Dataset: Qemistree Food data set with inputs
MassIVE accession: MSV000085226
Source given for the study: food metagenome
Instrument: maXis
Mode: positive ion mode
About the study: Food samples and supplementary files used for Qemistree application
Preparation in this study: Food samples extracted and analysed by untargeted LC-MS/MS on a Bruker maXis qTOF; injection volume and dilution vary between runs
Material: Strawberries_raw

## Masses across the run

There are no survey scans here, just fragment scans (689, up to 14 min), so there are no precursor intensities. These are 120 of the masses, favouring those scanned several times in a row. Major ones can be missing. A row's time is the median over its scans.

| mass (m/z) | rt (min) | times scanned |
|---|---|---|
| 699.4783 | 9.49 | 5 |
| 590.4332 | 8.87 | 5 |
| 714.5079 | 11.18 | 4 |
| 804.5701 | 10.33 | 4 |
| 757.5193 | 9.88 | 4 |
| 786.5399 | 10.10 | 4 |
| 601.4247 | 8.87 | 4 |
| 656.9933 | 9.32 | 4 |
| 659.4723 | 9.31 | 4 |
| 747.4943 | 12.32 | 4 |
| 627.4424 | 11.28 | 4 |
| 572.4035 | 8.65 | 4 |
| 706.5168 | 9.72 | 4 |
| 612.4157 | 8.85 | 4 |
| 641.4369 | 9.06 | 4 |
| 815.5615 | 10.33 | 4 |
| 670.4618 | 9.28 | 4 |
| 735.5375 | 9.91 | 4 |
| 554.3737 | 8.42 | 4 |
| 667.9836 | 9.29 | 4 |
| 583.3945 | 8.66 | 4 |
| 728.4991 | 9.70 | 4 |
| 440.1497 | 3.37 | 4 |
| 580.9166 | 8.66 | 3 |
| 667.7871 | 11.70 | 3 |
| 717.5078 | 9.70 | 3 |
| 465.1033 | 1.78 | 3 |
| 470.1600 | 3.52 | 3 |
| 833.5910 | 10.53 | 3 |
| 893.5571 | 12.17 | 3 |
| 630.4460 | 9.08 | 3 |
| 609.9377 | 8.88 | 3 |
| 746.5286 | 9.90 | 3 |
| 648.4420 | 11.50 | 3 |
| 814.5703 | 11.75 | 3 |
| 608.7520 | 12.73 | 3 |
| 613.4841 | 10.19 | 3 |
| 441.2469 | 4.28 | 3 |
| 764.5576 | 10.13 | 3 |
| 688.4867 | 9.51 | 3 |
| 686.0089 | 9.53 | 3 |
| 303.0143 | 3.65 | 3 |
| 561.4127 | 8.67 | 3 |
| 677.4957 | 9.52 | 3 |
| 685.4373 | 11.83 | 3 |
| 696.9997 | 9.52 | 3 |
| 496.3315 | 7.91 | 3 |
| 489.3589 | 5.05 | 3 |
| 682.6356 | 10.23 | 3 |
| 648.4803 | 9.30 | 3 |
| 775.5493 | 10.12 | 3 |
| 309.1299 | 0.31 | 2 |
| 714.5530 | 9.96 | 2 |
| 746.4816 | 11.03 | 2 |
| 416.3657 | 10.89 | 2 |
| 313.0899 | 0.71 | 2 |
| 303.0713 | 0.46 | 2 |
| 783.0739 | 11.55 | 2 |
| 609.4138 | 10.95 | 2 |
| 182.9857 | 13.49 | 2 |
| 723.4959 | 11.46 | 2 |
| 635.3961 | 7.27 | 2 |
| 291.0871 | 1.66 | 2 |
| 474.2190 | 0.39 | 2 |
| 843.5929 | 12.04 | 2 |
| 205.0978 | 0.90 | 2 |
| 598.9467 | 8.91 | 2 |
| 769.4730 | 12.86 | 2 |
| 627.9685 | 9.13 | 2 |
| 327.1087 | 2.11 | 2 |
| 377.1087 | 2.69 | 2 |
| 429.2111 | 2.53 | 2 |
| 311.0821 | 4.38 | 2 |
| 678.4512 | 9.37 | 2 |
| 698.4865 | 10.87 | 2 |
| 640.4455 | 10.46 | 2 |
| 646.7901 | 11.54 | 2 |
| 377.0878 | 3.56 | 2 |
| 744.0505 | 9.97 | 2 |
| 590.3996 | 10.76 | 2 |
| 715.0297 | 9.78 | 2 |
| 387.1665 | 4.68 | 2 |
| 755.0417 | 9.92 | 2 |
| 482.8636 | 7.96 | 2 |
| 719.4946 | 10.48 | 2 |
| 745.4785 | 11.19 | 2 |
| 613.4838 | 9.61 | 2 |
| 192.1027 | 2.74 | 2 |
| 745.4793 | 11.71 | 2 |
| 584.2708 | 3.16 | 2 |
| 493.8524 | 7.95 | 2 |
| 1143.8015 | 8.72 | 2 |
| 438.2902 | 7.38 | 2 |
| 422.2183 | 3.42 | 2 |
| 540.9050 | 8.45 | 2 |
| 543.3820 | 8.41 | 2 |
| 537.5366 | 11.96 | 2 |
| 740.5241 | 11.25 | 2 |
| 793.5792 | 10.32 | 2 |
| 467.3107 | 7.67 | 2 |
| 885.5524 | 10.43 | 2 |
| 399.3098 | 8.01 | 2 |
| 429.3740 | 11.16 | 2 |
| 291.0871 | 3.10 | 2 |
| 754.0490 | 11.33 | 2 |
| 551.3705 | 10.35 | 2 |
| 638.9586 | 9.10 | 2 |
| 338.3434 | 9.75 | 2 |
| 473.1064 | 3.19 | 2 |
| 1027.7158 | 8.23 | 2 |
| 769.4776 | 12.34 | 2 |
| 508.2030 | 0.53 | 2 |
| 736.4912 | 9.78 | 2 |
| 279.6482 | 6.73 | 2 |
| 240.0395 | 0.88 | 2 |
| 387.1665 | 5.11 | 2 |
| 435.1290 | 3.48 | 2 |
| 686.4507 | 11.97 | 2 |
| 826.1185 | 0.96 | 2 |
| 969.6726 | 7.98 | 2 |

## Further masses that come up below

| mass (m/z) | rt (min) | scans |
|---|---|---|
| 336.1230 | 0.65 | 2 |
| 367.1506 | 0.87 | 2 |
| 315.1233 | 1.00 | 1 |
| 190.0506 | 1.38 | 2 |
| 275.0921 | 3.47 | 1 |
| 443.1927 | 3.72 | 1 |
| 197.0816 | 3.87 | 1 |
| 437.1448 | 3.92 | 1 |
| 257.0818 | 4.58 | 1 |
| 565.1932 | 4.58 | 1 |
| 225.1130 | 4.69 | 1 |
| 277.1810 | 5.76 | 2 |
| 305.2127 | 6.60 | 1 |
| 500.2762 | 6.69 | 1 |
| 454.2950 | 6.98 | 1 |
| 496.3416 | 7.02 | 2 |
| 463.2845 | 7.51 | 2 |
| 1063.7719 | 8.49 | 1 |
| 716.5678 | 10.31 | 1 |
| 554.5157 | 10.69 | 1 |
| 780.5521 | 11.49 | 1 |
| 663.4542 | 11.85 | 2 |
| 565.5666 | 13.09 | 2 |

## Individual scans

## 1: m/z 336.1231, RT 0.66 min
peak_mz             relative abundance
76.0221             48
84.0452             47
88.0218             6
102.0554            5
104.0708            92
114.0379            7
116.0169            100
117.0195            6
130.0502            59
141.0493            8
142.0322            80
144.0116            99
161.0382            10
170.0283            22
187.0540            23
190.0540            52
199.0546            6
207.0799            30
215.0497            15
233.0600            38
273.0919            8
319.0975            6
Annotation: Likely Glutathione ethyl ester, CCOC(=O)CNC(=O)C(CS)NC(=O)CCC(N)C(=O)O or a close isomer (C12H21N3O6S, [M+H]+). Estimated probability 0.78. Class: Carboxylic acids and derivatives.
Peak assignments: m/z 76.0221 C2H6NS+ | m/z 84.0452 C4H6NO+ | m/z 88.0218 C3H6NS+ | m/z 102.0554 C4H8NO2+ | m/z 104.0708 C4H10NO2+ | m/z 114.0379 C5H8NS+ | m/z 116.0169 C4H6NOS+ | m/z 130.0502 C5H8NO3+ | m/z 141.0493 C6H9N2S+ | m/z 142.0322 C6H8NOS+ | m/z 144.0116 C5H6NO2S+ | m/z 161.0382 C5H9N2O2S+ | m/z 170.0283 C7H8NO2S+ | m/z 187.0540 C7H11N2O2S+ | m/z 190.0540 C7H12NO3S+ | m/z 199.0546 C8H11N2O2S+ | m/z 207.0799 C7H15N2O3S+ | m/z 215.0497 C8H11N2O3S+ | m/z 233.0600 C8H13N2O4S+ | m/z 273.0919 C11H17N2O4S+ (CH5NO2 lost) | m/z 319.0975 C12H19N2O6S+ (NH3 lost)

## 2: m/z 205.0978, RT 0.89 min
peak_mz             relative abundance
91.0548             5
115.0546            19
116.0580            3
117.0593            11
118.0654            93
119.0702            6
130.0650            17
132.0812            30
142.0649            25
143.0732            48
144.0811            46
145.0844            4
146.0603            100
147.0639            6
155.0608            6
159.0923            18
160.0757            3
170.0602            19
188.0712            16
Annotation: C11H12N2O2, seen as [M+H]+. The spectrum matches Tryptophan, NC(Cc1c[nH]c2ccccc12)C(=O)O (MSI level 2). Compound class: Organoheterocyclic compounds > Indoles and derivatives.
Peak assignments: m/z 91.0548 C7H7+ | m/z 115.0546 C9H7+ (C2H6N2O2 lost) | m/z 118.0654 C8H8N+ (C3H5NO2 lost) | m/z 130.0650 C9H8N+ indolylmethyl (quinolinium) | m/z 132.0812 C9H10N+ (C2H3NO2 lost) | m/z 142.0649 C10H8N+ (CH5NO2 lost) | m/z 143.0732 C10H9N+• | m/z 144.0811 C10H10N+ (CH3NO2 lost) | m/z 146.0603 C9H8NO+ (C2H5NO lost) | m/z 159.0923 C10H11N2+ tryptophan immonium | m/z 170.0602 C11H8NO+ (H2O + NH3 lost) | m/z 188.0712 C11H10NO2+ (NH3 lost)

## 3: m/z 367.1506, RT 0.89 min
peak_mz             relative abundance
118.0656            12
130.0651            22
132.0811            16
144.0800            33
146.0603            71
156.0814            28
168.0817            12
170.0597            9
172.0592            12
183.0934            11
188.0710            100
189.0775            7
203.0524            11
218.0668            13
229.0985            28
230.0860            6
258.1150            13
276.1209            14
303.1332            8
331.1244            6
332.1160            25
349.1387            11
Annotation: Likely 1-beta-D-Glucopyranosyl-L-tryptophan, NC(Cc1cn(C2OC(CO)C(O)C(O)C2O)c2ccccc12)C(=O)O (C17H22N2O7, [M+H]+). Estimated probability 0.71. Class: Nucleoside and nucleotide analogues.
Peak assignments: m/z 118.0656 C8H8N+ | m/z 130.0651 C9H8N+ indolylmethyl (quinolinium) | m/z 132.0811 C9H10N+ | m/z 146.0603 C9H8NO+ | m/z 156.0814 C11H10N+ | m/z 168.0817 C12H10N+ | m/z 170.0597 C11H8NO+ | m/z 188.0710 C11H10NO2+ | m/z 218.0668 C8H12NO6+ | m/z 229.0985 C13H13N2O2+
Ranked candidates for C17H22N2O7 [M+H]+: 71% 1-beta-D-Glucopyranosyl-L-tryptophan, NC(Cc1cn(C2OC(CO)C(O)C(O)C2O)c2ccccc12)C(=O)O | 9% Tryptophan 2-C-mannoside, NC(Cc1c(C2OC(CO)C(O)C(O)C2O)[nH]c2ccccc12)C(=O)O | 20% not listed

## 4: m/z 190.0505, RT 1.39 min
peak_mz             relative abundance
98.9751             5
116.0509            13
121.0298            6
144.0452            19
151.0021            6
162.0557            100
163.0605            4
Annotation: Likely Kynurenic acid, O=C(O)c1cc(=O)c2ccccc2[nH]1 (C10H7NO3, [M+H]+). Estimated probability 0.79. Class: Quinolines and derivatives.
Peak assignments: m/z 116.0509 C8H6N+ (C2H2O3 lost) | m/z 121.0298 C7H5O2+ (C3H3NO lost) | m/z 144.0452 C9H6NO+ (CH2O2 lost) | m/z 162.0557 C9H8NO2+ (CO lost)
Ranked candidates for C10H7NO3 [M+H]+: 79% Kynurenic acid, O=C(O)c1cc(=O)c2ccccc2[nH]1 | 5% 8-hydroxy-2-quinolinecarboxylic acid, O=C(O)c1ccc2cccc(O)c2n1 | 16% not listed

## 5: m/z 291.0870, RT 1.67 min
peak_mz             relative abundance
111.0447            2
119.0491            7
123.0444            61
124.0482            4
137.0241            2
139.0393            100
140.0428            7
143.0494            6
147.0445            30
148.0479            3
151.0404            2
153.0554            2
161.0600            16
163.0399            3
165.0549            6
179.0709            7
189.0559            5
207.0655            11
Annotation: C15H14O6, seen as [M+H]+. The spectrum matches epicatechin, Oc1cc(O)c2c(c1)OC(c1ccc(O)c(O)c1)C(O)C2 (MSI level 2). Alternative with the same formula: 3`,4,4`,5,7-Pentahydroxyflavan (Oc1cc(O)c2c(c1)OC(c1ccc(O)c(O)c1)CC2O). Compound class: Flavonoids.
Peak assignments: m/z 111.0447 C6H7O2+ | m/z 119.0491 C8H7O+ | m/z 123.0444 C7H7O2+ | m/z 137.0241 C7H5O3+ | m/z 139.0393 C7H7O3+ | m/z 143.0494 C10H7O+ | m/z 147.0445 C9H7O2+ | m/z 151.0404 C8H7O3+ | m/z 153.0554 C8H9O3+ | m/z 161.0600 C10H9O2+ | m/z 163.0399 C9H7O3+ | m/z 165.0549 C9H9O3+ | m/z 179.0709 C10H11O3+ | m/z 189.0559 C11H9O3+ | m/z 207.0655 C11H11O4+ (C4H4O2 lost)

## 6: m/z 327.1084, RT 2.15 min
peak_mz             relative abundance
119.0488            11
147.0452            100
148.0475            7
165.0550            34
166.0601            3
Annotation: Likely Coumaroyl Hexoside, O=C(C=Cc1ccc(O)cc1)OC1OC(CO)C(O)C(O)C1O or a close isomer (C15H18O8, [M+H]+). Estimated probability 0.80. Class: Cinnamic acids and derivatives.
Peak assignments: m/z 119.0488 C8H7O+ | m/z 147.0452 C9H7O2+ | m/z 165.0550 C9H9O3+
Ranked candidates for C15H18O8 [M+H]+: 33% Coumaroyl Hexoside, O=C(C=Cc1ccc(O)cc1)OC1OC(CO)C(O)C(O)C1O | 7% O=C(O)C=Cc1ccc(OC2OC(CO)C(O)C(O)C2O)cc1 | 4% O=C(C=Cc1ccccc1O)OC1OC(CO)C(O)C(O)C1O | 3% O=C(C=Cc1ccc(O)cc1)OCC1OC(O)C(O)C(O)C1O | 3% O=c1ccc2c(o1)CC(OC1OC(CO)C(O)C(O)C1O)C=C2 | 50% not listed

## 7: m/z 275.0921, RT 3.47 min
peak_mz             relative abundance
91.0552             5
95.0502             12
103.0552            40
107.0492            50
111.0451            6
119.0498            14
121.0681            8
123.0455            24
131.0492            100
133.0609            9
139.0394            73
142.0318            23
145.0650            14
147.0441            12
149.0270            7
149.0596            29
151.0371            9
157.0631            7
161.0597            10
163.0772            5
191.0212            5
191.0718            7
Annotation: [M+H]+ of C15H14O5; best candidate, uncertain: Afzelechin, Oc1ccc(C2Oc3cc(O)cc(O)c3CC2O)cc1. Estimated probability 0.67. Class: Flavonoids.
Peak assignments: m/z 91.0552 C7H7+ | m/z 95.0502 C6H7O+ | m/z 103.0552 C8H7+ | m/z 107.0492 C7H7O+ | m/z 111.0451 C6H7O2+ | m/z 119.0498 C8H7O+ | m/z 123.0455 C7H7O2+ | m/z 131.0492 C9H7O+ | m/z 139.0394 C7H7O3+ | m/z 145.0650 C10H9O+ | m/z 147.0441 C9H7O2+ | m/z 149.0596 C9H9O2+ | m/z 161.0597 C10H9O2+ | m/z 191.0718 C11H11O3+ (C4H4O2 lost)
Ranked candidates for C15H14O5 [M+H]+: 67% Afzelechin, Oc1ccc(C2Oc3cc(O)cc(O)c3CC2O)cc1 | 4% Apiforol, Oc1ccc(C2CC(O)c3c(O)cc(O)cc3O2)cc1 | 4% Luteoliflavan, Oc1cc(O)c2c(c1)OC(c1ccc(O)c(O)c1)CC2 | 25% not listed

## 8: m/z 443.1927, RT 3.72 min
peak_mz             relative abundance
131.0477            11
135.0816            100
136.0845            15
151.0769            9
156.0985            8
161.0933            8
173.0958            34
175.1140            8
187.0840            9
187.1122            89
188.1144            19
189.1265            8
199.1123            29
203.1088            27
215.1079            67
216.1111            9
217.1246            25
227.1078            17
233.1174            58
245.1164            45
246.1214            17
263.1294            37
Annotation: C21H30O10, [M+H]+, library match (level 2). SMILES CC(C=CC1(O)C(C)=CC(=O)CC1(C)COC1OC(CO)C(O)C(O)C1O)=CC(=O)O No standard was run, so an isomer is possible. Compound class: Prenol lipids.
Peak assignments: m/z 135.0816 C9H11O+ | m/z 151.0769 C9H11O2+ | m/z 173.0958 C12H13O+ | m/z 187.1122 C13H15O+ | m/z 199.1123 C14H15O+ | m/z 215.1079 C14H15O2+ | m/z 227.1078 C15H15O2+ | m/z 233.1174 C14H17O3+ | m/z 263.1294 C15H19O4+

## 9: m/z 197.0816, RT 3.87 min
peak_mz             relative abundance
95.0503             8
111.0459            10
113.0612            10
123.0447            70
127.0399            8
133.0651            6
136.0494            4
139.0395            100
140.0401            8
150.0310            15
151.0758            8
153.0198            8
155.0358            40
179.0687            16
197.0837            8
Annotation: [M+H]+ of C10H12O4; a weak lead is 1-(2,4,6-trihydroxyphenyl)butan-1-one, CCCC(=O)c1c(O)cc(O)cc1O or something close to it. Estimated probability 0.51. Class: Organooxygen compounds.
Peak assignments: m/z 95.0503 C6H7O+ | m/z 123.0447 C7H7O2+ (C3H6O2 lost) | m/z 127.0399 C6H7O3+ (C4H6O lost) | m/z 133.0651 C9H9O+ (CH2O2 + H2O lost) | m/z 139.0395 C7H7O3+ (C3H6O lost) | m/z 150.0310 C8H6O3+• | m/z 151.0758 C9H11O2+ (CH2O2 lost) | m/z 153.0198 C7H5O4+ (C3H8 lost) | m/z 197.0837 C10H13O4+ (precursor)
Ranked candidates for C10H12O4 [M+H]+: 33% 1-(2,4,6-trihydroxyphenyl)butan-1-one, CCCC(=O)c1c(O)cc(O)cc1O | 17% 2',4',5'-Trihydroxybutyrophenone, CCCC(=O)c1cc(O)c(O)cc1O | 3% 1-(2,3,5-trihydroxyphenyl)butan-1-one, CCCC(=O)c1cc(O)cc(O)c1O | 3% 1-(2,3,4-trihydroxyphenyl)butan-1-one, CCCC(=O)c1ccc(O)c(O)c1O | 44% not listed

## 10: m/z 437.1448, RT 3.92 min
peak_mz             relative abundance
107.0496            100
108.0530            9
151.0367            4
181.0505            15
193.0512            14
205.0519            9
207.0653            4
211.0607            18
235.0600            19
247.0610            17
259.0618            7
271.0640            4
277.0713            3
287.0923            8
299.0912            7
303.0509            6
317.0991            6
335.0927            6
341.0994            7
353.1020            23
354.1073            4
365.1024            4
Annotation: Likely Nothofagin, O=C(CCc1ccc(O)cc1)c1c(O)cc(O)c(C2OC(CO)C(O)C(O)C2O)c1O or a close isomer (C21H24O10, [M+H]+). Estimated probability 0.72. Class: Linear 1,3-diarylpropanoids.
Peak assignments: m/z 107.0496 C7H7O+ | m/z 181.0505 C9H9O4+ | m/z 193.0512 C10H9O4+ | m/z 207.0653 C11H11O4+ | m/z 211.0607 C10H11O5+ | m/z 235.0600 C12H11O5+ | m/z 247.0610 C13H11O5+ | m/z 259.0618 C14H11O5+ | m/z 287.0923 C16H15O5+ | m/z 299.0912 C17H15O5+ | m/z 303.0509 C15H11O7+ | m/z 335.0927 C20H15O5+ | m/z 353.1020 C20H17O6+ | m/z 365.1024 C21H17O6+
Ranked candidates for C21H24O10 [M+H]+: 46% Nothofagin, O=C(CCc1ccc(O)cc1)c1c(O)cc(O)c(C2OC(CO)C(O)C(O)C2O)c1O | 3% Phloridzin, O=C(CCc1ccc(O)cc1)c1c(O)cc(O)cc1OC1OC(CO)C(O)C(O)C1O | 51% not listed

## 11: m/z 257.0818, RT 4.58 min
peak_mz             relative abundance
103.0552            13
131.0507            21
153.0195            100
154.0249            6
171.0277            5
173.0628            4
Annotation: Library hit: Pinocembrin; C15H12O4; [M+H]+; O=C1CC(c2ccccc2)Oc2cc(O)cc(O)c21. Belongs to Phenylpropanoids and polyketides > Flavonoids.
Peak assignments: m/z 103.0552 C8H7+ | m/z 153.0195 C7H5O4+

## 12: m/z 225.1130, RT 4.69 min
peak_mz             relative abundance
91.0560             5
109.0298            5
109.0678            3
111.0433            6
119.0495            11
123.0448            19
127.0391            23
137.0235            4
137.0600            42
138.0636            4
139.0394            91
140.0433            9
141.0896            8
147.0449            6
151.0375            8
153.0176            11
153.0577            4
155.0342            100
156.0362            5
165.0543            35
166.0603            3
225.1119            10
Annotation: [M+H]+ of C12H16O4; best candidate, uncertain: 2,4,6-trihydroxyphenylhexan-1-one, CCCCCC(=O)c1c(O)cc(O)cc1O. Estimated probability 0.62. Class: Organooxygen compounds.
Peak assignments: m/z 119.0495 C8H7O+ | m/z 123.0448 C7H7O2+ | m/z 127.0391 C6H7O3+ (C6H10O lost) | m/z 137.0235 C7H5O3+ (C5H12O lost) | m/z 137.0600 C8H9O2+ (C4H8O2 lost) | m/z 139.0394 C7H7O3+ (C5H10O lost) | m/z 147.0449 C9H7O2+ | m/z 155.0342 C7H7O4+ (C5H10 lost) | m/z 165.0543 C9H9O3+ (C3H8O lost) | m/z 225.1119 C12H17O4+ (precursor)
Ranked candidates for C12H16O4 [M+H]+: 62% 2,4,6-trihydroxyphenylhexan-1-one, CCCCCC(=O)c1c(O)cc(O)cc1O | 38% not listed

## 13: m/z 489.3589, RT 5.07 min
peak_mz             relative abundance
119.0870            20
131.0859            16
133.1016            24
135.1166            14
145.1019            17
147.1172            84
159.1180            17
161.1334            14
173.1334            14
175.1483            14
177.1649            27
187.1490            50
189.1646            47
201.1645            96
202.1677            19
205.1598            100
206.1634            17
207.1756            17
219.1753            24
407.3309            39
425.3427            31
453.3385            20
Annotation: Putatively euscaphic acid (C30H48O5, [M+H]+): CC1CCC2(C(=O)O)CCC3(C)C(=CCC4C5(C)CC(O)C(O)C(C)(C)C5CCC43C)C2C1(C)O. Class: Prenol lipids.
Peak assignments: m/z 131.0859 C10H11+ | m/z 133.1016 C10H13+ | m/z 135.1166 C10H15+ | m/z 145.1019 C11H13+ | m/z 147.1172 C11H15+ | m/z 159.1180 C12H15+ | m/z 161.1334 C12H17+ | m/z 173.1334 C13H17+ | m/z 175.1483 C13H19+ | m/z 177.1649 C13H21+ | m/z 187.1490 C14H19+ | m/z 189.1646 C14H21+ | m/z 201.1645 C15H21+ | m/z 205.1598 C14H21O+ | m/z 207.1756 C14H23O+ | m/z 219.1753 C15H23O+ | m/z 407.3309 C29H43O+ | m/z 425.3427 C29H45O2+ (CH2O2 + H2O lost) | m/z 453.3385 C30H45O3+ (2 H2O lost)

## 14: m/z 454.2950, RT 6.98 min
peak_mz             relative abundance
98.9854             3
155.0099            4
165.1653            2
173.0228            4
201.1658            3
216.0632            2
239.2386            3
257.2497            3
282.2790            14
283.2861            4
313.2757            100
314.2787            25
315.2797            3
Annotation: Fragments are those of a lysophosphatidylethanolamine. Mass fits LPE 16:0, C21H44NO7P, as [M+H]+.
Peak assignments: m/z 282.2790 C18H36NO+ | m/z 313.2757 C19H37O3+

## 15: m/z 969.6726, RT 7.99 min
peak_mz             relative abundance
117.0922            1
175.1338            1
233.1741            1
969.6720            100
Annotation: [M+Na]+ of C48H98O17; best candidate, uncertain: CC(O)COC(C)COC(C)COC(C)COC(C)COC(C)COC(C)COC(C)COC(C)COC(C)COC(C)COC(C)COC(C)COC(C)COC(C)COC(C)CO. Estimated probability 0.69. Class: Organooxygen compounds. This ion alone may not settle the call.
Peak assignments: m/z 117.0922 C6H13O2+ | m/z 175.1338 C9H19O3+ | m/z 969.6720 C48H98NaO17+ (precursor)

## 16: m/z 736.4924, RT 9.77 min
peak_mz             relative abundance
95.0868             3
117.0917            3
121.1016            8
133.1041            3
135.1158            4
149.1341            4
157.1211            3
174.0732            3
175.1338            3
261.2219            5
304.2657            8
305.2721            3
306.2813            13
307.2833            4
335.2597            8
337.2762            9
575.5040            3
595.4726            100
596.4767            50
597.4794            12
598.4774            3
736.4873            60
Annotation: PE 36:6, C41H70NO8P, [M+H]+; phosphatidylethanolamine by its class-specific fragments.
Peak assignments: m/z 121.1016 C9H13+ | m/z 261.2219 C18H29O+ | m/z 304.2657 C20H34NO+ | m/z 306.2813 C20H36NO+ | m/z 335.2597 C21H35O3+ | m/z 337.2762 C21H37O3+ | m/z 736.4873 C41H71NO8P+ (precursor)

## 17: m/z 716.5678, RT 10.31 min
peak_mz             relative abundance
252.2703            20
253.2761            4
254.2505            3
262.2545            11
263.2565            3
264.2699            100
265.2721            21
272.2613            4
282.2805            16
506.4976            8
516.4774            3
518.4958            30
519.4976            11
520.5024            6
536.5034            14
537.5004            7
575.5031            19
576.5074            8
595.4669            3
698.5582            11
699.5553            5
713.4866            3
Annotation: [M+H]+ of C40H77NO9. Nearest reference: HexCer 34:1;O3; the fit is partial. Class: hexosylceramide.
Peak assignments: m/z 252.2703 C17H34N+ | m/z 264.2699 C18H34N+ | m/z 282.2805 C18H36NO+ | m/z 536.5034 C34H66NO3+ | m/z 698.5582 C40H76NO8+ (H2O lost)

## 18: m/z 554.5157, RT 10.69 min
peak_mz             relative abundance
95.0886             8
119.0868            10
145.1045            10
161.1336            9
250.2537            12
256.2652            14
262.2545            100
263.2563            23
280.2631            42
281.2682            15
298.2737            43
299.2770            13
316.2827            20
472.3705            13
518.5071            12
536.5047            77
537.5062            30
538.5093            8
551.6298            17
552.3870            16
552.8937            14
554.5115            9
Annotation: A weak lead: Cer 34:1;O3, C34H67NO4, [M+H]+.

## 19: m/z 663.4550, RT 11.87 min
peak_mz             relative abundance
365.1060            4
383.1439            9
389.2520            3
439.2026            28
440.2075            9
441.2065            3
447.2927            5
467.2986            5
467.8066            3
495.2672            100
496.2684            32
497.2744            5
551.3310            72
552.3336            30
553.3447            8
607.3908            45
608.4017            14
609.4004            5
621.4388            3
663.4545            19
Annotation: [M+H]+, C42H63O4P, c1(C(C)(C)C)cc(C(C)(C)C)ccc1OP(=O)(Oc1ccc(C(C)(C)C)cc1C(C)(C)C)Oc1ccc(C(C)(C)C)cc1C(C)(C)C, Tris(2,4-di-tert-butylphenyl)phosphate [level 2]. (Organic phosphoric acids and derivatives).
Peak assignments: m/z 495.2672 C30H40O4P+ | m/z 551.3310 C34H48O4P+ | m/z 607.3908 C38H56O4P+ (C4H8 lost) | m/z 663.4545 C42H64O4P+ (precursor)

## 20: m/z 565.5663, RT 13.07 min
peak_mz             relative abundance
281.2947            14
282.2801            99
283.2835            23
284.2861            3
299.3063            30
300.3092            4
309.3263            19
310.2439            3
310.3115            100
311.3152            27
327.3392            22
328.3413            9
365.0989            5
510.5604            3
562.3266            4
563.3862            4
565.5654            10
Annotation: Likely N-[2-(hexadecanoylamino)ethyl]octadecanamide, CCCCCCCCCCCCCCCCCC(=O)NCCNC(=O)CCCCCCCCCCCCCCC or a close isomer (C36H72N2O2, [M+H]+). Estimated probability 0.73. Class: Fatty Acyls.
Peak assignments: m/z 282.2801 C18H36NO+ | m/z 299.3063 C18H39N2O+ | m/z 309.3263 C20H41N2+ | m/z 310.3115 C20H40NO+ | m/z 327.3392 C20H43N2O+ | m/z 565.5654 C36H73N2O2+ (precursor)

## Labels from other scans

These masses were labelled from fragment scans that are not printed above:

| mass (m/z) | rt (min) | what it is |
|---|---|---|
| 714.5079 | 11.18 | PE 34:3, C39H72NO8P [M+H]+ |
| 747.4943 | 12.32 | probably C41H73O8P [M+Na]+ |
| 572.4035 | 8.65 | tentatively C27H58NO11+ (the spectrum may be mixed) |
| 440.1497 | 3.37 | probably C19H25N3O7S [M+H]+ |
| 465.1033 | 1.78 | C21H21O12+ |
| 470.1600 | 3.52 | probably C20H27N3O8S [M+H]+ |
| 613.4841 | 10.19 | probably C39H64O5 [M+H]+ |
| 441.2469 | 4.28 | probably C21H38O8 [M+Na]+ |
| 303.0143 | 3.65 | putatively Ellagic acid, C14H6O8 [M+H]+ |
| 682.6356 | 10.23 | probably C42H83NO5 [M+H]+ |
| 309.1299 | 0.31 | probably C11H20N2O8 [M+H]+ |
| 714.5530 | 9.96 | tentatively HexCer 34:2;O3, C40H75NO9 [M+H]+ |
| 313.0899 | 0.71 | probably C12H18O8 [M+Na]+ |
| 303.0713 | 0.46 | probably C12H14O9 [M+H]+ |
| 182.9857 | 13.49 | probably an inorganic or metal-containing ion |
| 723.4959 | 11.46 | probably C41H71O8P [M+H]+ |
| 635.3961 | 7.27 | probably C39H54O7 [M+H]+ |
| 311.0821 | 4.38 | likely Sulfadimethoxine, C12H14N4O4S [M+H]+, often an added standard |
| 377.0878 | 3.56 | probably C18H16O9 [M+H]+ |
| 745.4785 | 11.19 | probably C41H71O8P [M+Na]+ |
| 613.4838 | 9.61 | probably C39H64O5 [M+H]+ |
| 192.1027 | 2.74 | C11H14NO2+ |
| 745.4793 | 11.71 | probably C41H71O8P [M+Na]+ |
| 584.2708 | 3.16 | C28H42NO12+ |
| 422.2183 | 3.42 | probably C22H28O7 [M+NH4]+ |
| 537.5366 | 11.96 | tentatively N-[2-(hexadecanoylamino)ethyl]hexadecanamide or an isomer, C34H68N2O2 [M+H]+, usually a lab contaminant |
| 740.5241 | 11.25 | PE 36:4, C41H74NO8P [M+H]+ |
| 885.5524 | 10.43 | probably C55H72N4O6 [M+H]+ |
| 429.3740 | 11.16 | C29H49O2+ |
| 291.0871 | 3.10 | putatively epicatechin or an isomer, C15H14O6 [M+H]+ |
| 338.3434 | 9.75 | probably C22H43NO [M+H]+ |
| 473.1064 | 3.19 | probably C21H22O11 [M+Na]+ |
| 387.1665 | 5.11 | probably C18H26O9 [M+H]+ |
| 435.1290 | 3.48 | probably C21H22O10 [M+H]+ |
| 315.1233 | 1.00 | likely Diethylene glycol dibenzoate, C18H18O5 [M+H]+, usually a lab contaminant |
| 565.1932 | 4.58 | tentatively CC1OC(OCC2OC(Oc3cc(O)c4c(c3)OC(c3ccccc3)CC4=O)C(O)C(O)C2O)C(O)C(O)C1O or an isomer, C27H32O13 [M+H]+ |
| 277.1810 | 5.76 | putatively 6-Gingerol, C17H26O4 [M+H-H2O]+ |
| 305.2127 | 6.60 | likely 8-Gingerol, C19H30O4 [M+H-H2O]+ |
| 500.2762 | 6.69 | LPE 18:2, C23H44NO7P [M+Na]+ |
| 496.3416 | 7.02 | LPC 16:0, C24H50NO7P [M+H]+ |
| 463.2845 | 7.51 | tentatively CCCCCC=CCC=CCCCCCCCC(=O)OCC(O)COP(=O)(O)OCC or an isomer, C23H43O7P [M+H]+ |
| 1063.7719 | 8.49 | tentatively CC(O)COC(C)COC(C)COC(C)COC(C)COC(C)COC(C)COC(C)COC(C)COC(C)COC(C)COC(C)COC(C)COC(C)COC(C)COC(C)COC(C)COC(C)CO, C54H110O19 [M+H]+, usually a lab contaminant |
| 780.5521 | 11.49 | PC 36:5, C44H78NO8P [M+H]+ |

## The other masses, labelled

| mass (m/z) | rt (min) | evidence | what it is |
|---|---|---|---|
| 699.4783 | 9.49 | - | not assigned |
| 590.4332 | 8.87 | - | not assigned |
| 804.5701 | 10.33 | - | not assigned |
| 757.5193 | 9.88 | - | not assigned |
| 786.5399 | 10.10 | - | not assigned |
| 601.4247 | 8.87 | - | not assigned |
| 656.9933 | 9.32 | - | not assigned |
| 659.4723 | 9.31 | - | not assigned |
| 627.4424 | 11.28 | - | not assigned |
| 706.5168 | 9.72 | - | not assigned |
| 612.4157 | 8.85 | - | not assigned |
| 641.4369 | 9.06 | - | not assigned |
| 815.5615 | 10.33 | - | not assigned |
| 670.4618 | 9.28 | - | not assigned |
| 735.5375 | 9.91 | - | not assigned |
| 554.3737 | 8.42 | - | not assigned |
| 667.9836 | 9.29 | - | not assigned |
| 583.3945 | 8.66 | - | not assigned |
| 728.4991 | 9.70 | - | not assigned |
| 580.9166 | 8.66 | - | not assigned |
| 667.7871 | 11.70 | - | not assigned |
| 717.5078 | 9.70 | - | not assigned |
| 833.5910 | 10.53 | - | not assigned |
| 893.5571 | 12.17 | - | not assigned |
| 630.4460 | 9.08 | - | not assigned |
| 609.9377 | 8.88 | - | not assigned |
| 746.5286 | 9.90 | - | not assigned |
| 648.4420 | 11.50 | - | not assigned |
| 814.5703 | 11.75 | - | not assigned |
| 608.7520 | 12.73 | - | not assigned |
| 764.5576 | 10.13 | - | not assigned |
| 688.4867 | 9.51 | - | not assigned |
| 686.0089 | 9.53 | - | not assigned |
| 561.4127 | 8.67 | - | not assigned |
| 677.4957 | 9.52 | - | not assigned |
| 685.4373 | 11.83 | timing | probably [M+Na]+ of the molecule that gives 663.4542 (putatively Tris(2,4-di-tert-butylphenyl)phosphate), usually a lab contaminant |
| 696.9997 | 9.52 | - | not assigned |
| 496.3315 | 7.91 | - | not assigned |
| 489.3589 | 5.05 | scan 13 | putatively euscaphic acid, C30H48O5 [M+H]+ |
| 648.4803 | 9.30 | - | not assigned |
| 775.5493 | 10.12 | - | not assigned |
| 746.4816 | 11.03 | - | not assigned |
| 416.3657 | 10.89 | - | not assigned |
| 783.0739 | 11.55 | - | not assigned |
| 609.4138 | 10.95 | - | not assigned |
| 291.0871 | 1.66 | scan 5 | putatively epicatechin or an isomer, C15H14O6 [M+H]+ |
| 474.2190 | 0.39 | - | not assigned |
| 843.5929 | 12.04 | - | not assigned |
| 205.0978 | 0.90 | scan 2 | putatively Tryptophan, C11H12N2O2 [M+H]+ |
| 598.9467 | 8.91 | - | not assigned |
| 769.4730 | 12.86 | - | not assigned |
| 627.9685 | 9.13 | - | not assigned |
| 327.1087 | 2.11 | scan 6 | likely Coumaroyl Hexoside or an isomer, C15H18O8 [M+H]+ |
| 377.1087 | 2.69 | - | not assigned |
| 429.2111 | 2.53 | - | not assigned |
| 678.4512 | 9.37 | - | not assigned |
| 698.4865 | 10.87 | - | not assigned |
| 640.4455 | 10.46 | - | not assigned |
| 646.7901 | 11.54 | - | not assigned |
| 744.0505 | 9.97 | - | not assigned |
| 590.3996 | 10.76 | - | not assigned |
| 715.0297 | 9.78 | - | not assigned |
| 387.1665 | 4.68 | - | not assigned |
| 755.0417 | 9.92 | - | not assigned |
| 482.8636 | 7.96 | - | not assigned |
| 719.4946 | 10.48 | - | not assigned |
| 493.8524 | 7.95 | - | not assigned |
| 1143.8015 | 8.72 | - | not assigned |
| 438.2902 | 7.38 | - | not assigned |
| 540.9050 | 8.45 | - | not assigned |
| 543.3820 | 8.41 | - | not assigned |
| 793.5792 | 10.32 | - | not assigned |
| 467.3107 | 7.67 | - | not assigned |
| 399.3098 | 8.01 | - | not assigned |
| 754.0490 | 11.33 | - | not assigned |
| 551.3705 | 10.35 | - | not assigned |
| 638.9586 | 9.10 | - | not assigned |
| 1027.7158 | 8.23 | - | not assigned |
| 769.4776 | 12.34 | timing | probably [M+2Na-H]+ of the molecule that gives 747.4943 (C41H73O8P) |
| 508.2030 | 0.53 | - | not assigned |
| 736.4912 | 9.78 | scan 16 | PE 36:6, C41H70NO8P [M+H]+ |
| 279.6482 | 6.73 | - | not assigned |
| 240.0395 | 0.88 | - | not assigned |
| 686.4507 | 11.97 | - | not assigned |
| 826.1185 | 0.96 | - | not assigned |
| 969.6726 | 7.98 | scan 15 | tentatively CC(O)COC(C)COC(C)COC(C)COC(C)COC(C)COC(C)COC(C)COC(C)COC(C)COC(C)COC(C)COC(C)COC(C)COC(C)COC(C)CO, C48H98O17 [M+Na]+, usually a lab contaminant |
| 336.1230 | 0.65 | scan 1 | likely Glutathione ethyl ester or an isomer, C12H21N3O6S [M+H]+ |
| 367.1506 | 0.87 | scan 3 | likely 1-beta-D-Glucopyranosyl-L-tryptophan, C17H22N2O7 [M+H]+ |
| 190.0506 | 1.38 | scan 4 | likely Kynurenic acid, C10H7NO3 [M+H]+ |
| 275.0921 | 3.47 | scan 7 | tentatively Afzelechin, C15H14O5 [M+H]+ |
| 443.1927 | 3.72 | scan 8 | putatively CC(C=CC1(O)C(C)=CC(=O)CC1(C)COC1OC(CO)C(O)C(O)C1O)=CC(=O)O or an isomer, C21H30O10 [M+H]+ |
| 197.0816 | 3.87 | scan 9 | tentatively 1-(2,4,6-trihydroxyphenyl)butan-1-one or an isomer, C10H12O4 [M+H]+ |
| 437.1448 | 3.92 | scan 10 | likely Nothofagin or an isomer, C21H24O10 [M+H]+ |
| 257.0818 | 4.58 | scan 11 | putatively Pinocembrin, C15H12O4 [M+H]+ |
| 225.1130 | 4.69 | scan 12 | tentatively 2,4,6-trihydroxyphenylhexan-1-one, C12H16O4 [M+H]+ |
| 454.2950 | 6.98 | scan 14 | LPE 16:0, C21H44NO7P [M+H]+ |
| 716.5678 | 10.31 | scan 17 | tentatively HexCer 34:1;O3 or an isomer, C40H77NO9 [M+H]+ |
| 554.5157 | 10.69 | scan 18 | tentatively Cer 34:1;O3, C34H67NO4 [M+H]+ |
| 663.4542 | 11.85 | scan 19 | putatively Tris(2,4-di-tert-butylphenyl)phosphate, C42H63O4P [M+H]+, usually a lab contaminant |
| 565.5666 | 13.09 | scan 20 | likely N-[2-(hexadecanoylamino)ethyl]octadecanamide or an isomer, C36H72N2O2 [M+H]+, usually a lab contaminant |

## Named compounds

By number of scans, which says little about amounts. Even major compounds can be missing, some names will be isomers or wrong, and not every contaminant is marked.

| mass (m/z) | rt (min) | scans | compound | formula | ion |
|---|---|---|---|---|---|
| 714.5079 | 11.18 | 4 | PE 34:3 | C39H72NO8P | [M+H]+ |
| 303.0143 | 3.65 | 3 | putatively Ellagic acid | C14H6O8 | [M+H]+ |
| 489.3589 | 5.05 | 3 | putatively euscaphic acid | C30H48O5 | [M+H]+ |
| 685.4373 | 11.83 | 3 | putatively Tris(2,4-di-tert-butylphenyl)phosphate, usually a lab contaminant | C42H63O4P | probably [M+Na]+ |
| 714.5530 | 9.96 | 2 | tentatively HexCer 34:2;O3 | C40H75NO9 | [M+H]+ |
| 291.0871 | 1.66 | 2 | putatively epicatechin or an isomer | C15H14O6 | [M+H]+ |
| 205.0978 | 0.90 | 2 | putatively Tryptophan | C11H12N2O2 | [M+H]+ |
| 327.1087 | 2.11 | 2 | likely Coumaroyl Hexoside or an isomer | C15H18O8 | [M+H]+ |
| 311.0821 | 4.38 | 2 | likely Sulfadimethoxine, often an added standard | C12H14N4O4S | [M+H]+ |
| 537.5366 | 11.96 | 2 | tentatively N-[2-(hexadecanoylamino)ethyl]hexadecanamide or an isomer, usually a lab contaminant | C34H68N2O2 | [M+H]+ |
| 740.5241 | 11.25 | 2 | PE 36:4 | C41H74NO8P | [M+H]+ |
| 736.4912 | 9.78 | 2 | PE 36:6 | C41H70NO8P | [M+H]+ |
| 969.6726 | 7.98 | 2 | tentatively CC(O)COC(C)COC(C)COC(C)COC(C)COC(C)COC(C)COC(C)COC(C)COC(C)COC(C)COC(C)COC(C)COC(C)COC(C)COC(C)CO, usually a lab contaminant | C48H98O17 | [M+Na]+ |
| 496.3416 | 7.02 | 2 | LPC 16:0 | C24H50NO7P | [M+H]+ |
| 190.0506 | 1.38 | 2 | likely Kynurenic acid | C10H7NO3 | [M+H]+ |
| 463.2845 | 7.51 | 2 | tentatively CCCCCC=CCC=CCCCCCCCC(=O)OCC(O)COP(=O)(O)OCC or an isomer | C23H43O7P | [M+H]+ |
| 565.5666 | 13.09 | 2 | likely N-[2-(hexadecanoylamino)ethyl]octadecanamide or an isomer, usually a lab contaminant | C36H72N2O2 | [M+H]+ |
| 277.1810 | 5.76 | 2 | putatively 6-Gingerol | C17H26O4 | [M+H-H2O]+ |
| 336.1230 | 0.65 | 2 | likely Glutathione ethyl ester or an isomer | C12H21N3O6S | [M+H]+ |
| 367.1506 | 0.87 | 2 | likely 1-beta-D-Glucopyranosyl-L-tryptophan | C17H22N2O7 | [M+H]+ |
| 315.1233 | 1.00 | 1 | likely Diethylene glycol dibenzoate, usually a lab contaminant | C18H18O5 | [M+H]+ |
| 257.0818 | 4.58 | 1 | putatively Pinocembrin | C15H12O4 | [M+H]+ |
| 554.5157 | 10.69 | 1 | tentatively Cer 34:1;O3 | C34H67NO4 | [M+H]+ |
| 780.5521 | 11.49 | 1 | PC 36:5 | C44H78NO8P | [M+H]+ |
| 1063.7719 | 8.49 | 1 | tentatively CC(O)COC(C)COC(C)COC(C)COC(C)COC(C)COC(C)COC(C)COC(C)COC(C)COC(C)COC(C)COC(C)COC(C)COC(C)COC(C)COC(C)COC(C)CO, usually a lab contaminant | C54H110O19 | [M+H]+ |
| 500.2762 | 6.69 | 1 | LPE 18:2 | C23H44NO7P | [M+Na]+ |
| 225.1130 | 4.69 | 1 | tentatively 2,4,6-trihydroxyphenylhexan-1-one | C12H16O4 | [M+H]+ |
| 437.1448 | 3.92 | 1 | likely Nothofagin or an isomer | C21H24O10 | [M+H]+ |
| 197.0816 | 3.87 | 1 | tentatively 1-(2,4,6-trihydroxyphenyl)butan-1-one or an isomer | C10H12O4 | [M+H]+ |
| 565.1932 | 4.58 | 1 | tentatively CC1OC(OCC2OC(Oc3cc(O)c4c(c3)OC(c3ccccc3)CC4=O)C(O)C(O)C2O)C(O)C(O)C1O or an isomer | C27H32O13 | [M+H]+ |
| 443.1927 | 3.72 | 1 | putatively CC(C=CC1(O)C(C)=CC(=O)CC1(C)COC1OC(CO)C(O)C(O)C1O)=CC(=O)O or an isomer | C21H30O10 | [M+H]+ |
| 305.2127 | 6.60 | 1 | likely 8-Gingerol | C19H30O4 | [M+H-H2O]+ |
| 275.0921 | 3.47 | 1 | tentatively Afzelechin | C15H14O5 | [M+H]+ |
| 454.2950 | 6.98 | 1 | LPE 16:0 | C21H44NO7P | [M+H]+ |
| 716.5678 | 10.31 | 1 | tentatively HexCer 34:1;O3 or an isomer | C40H77NO9 | [M+H]+ |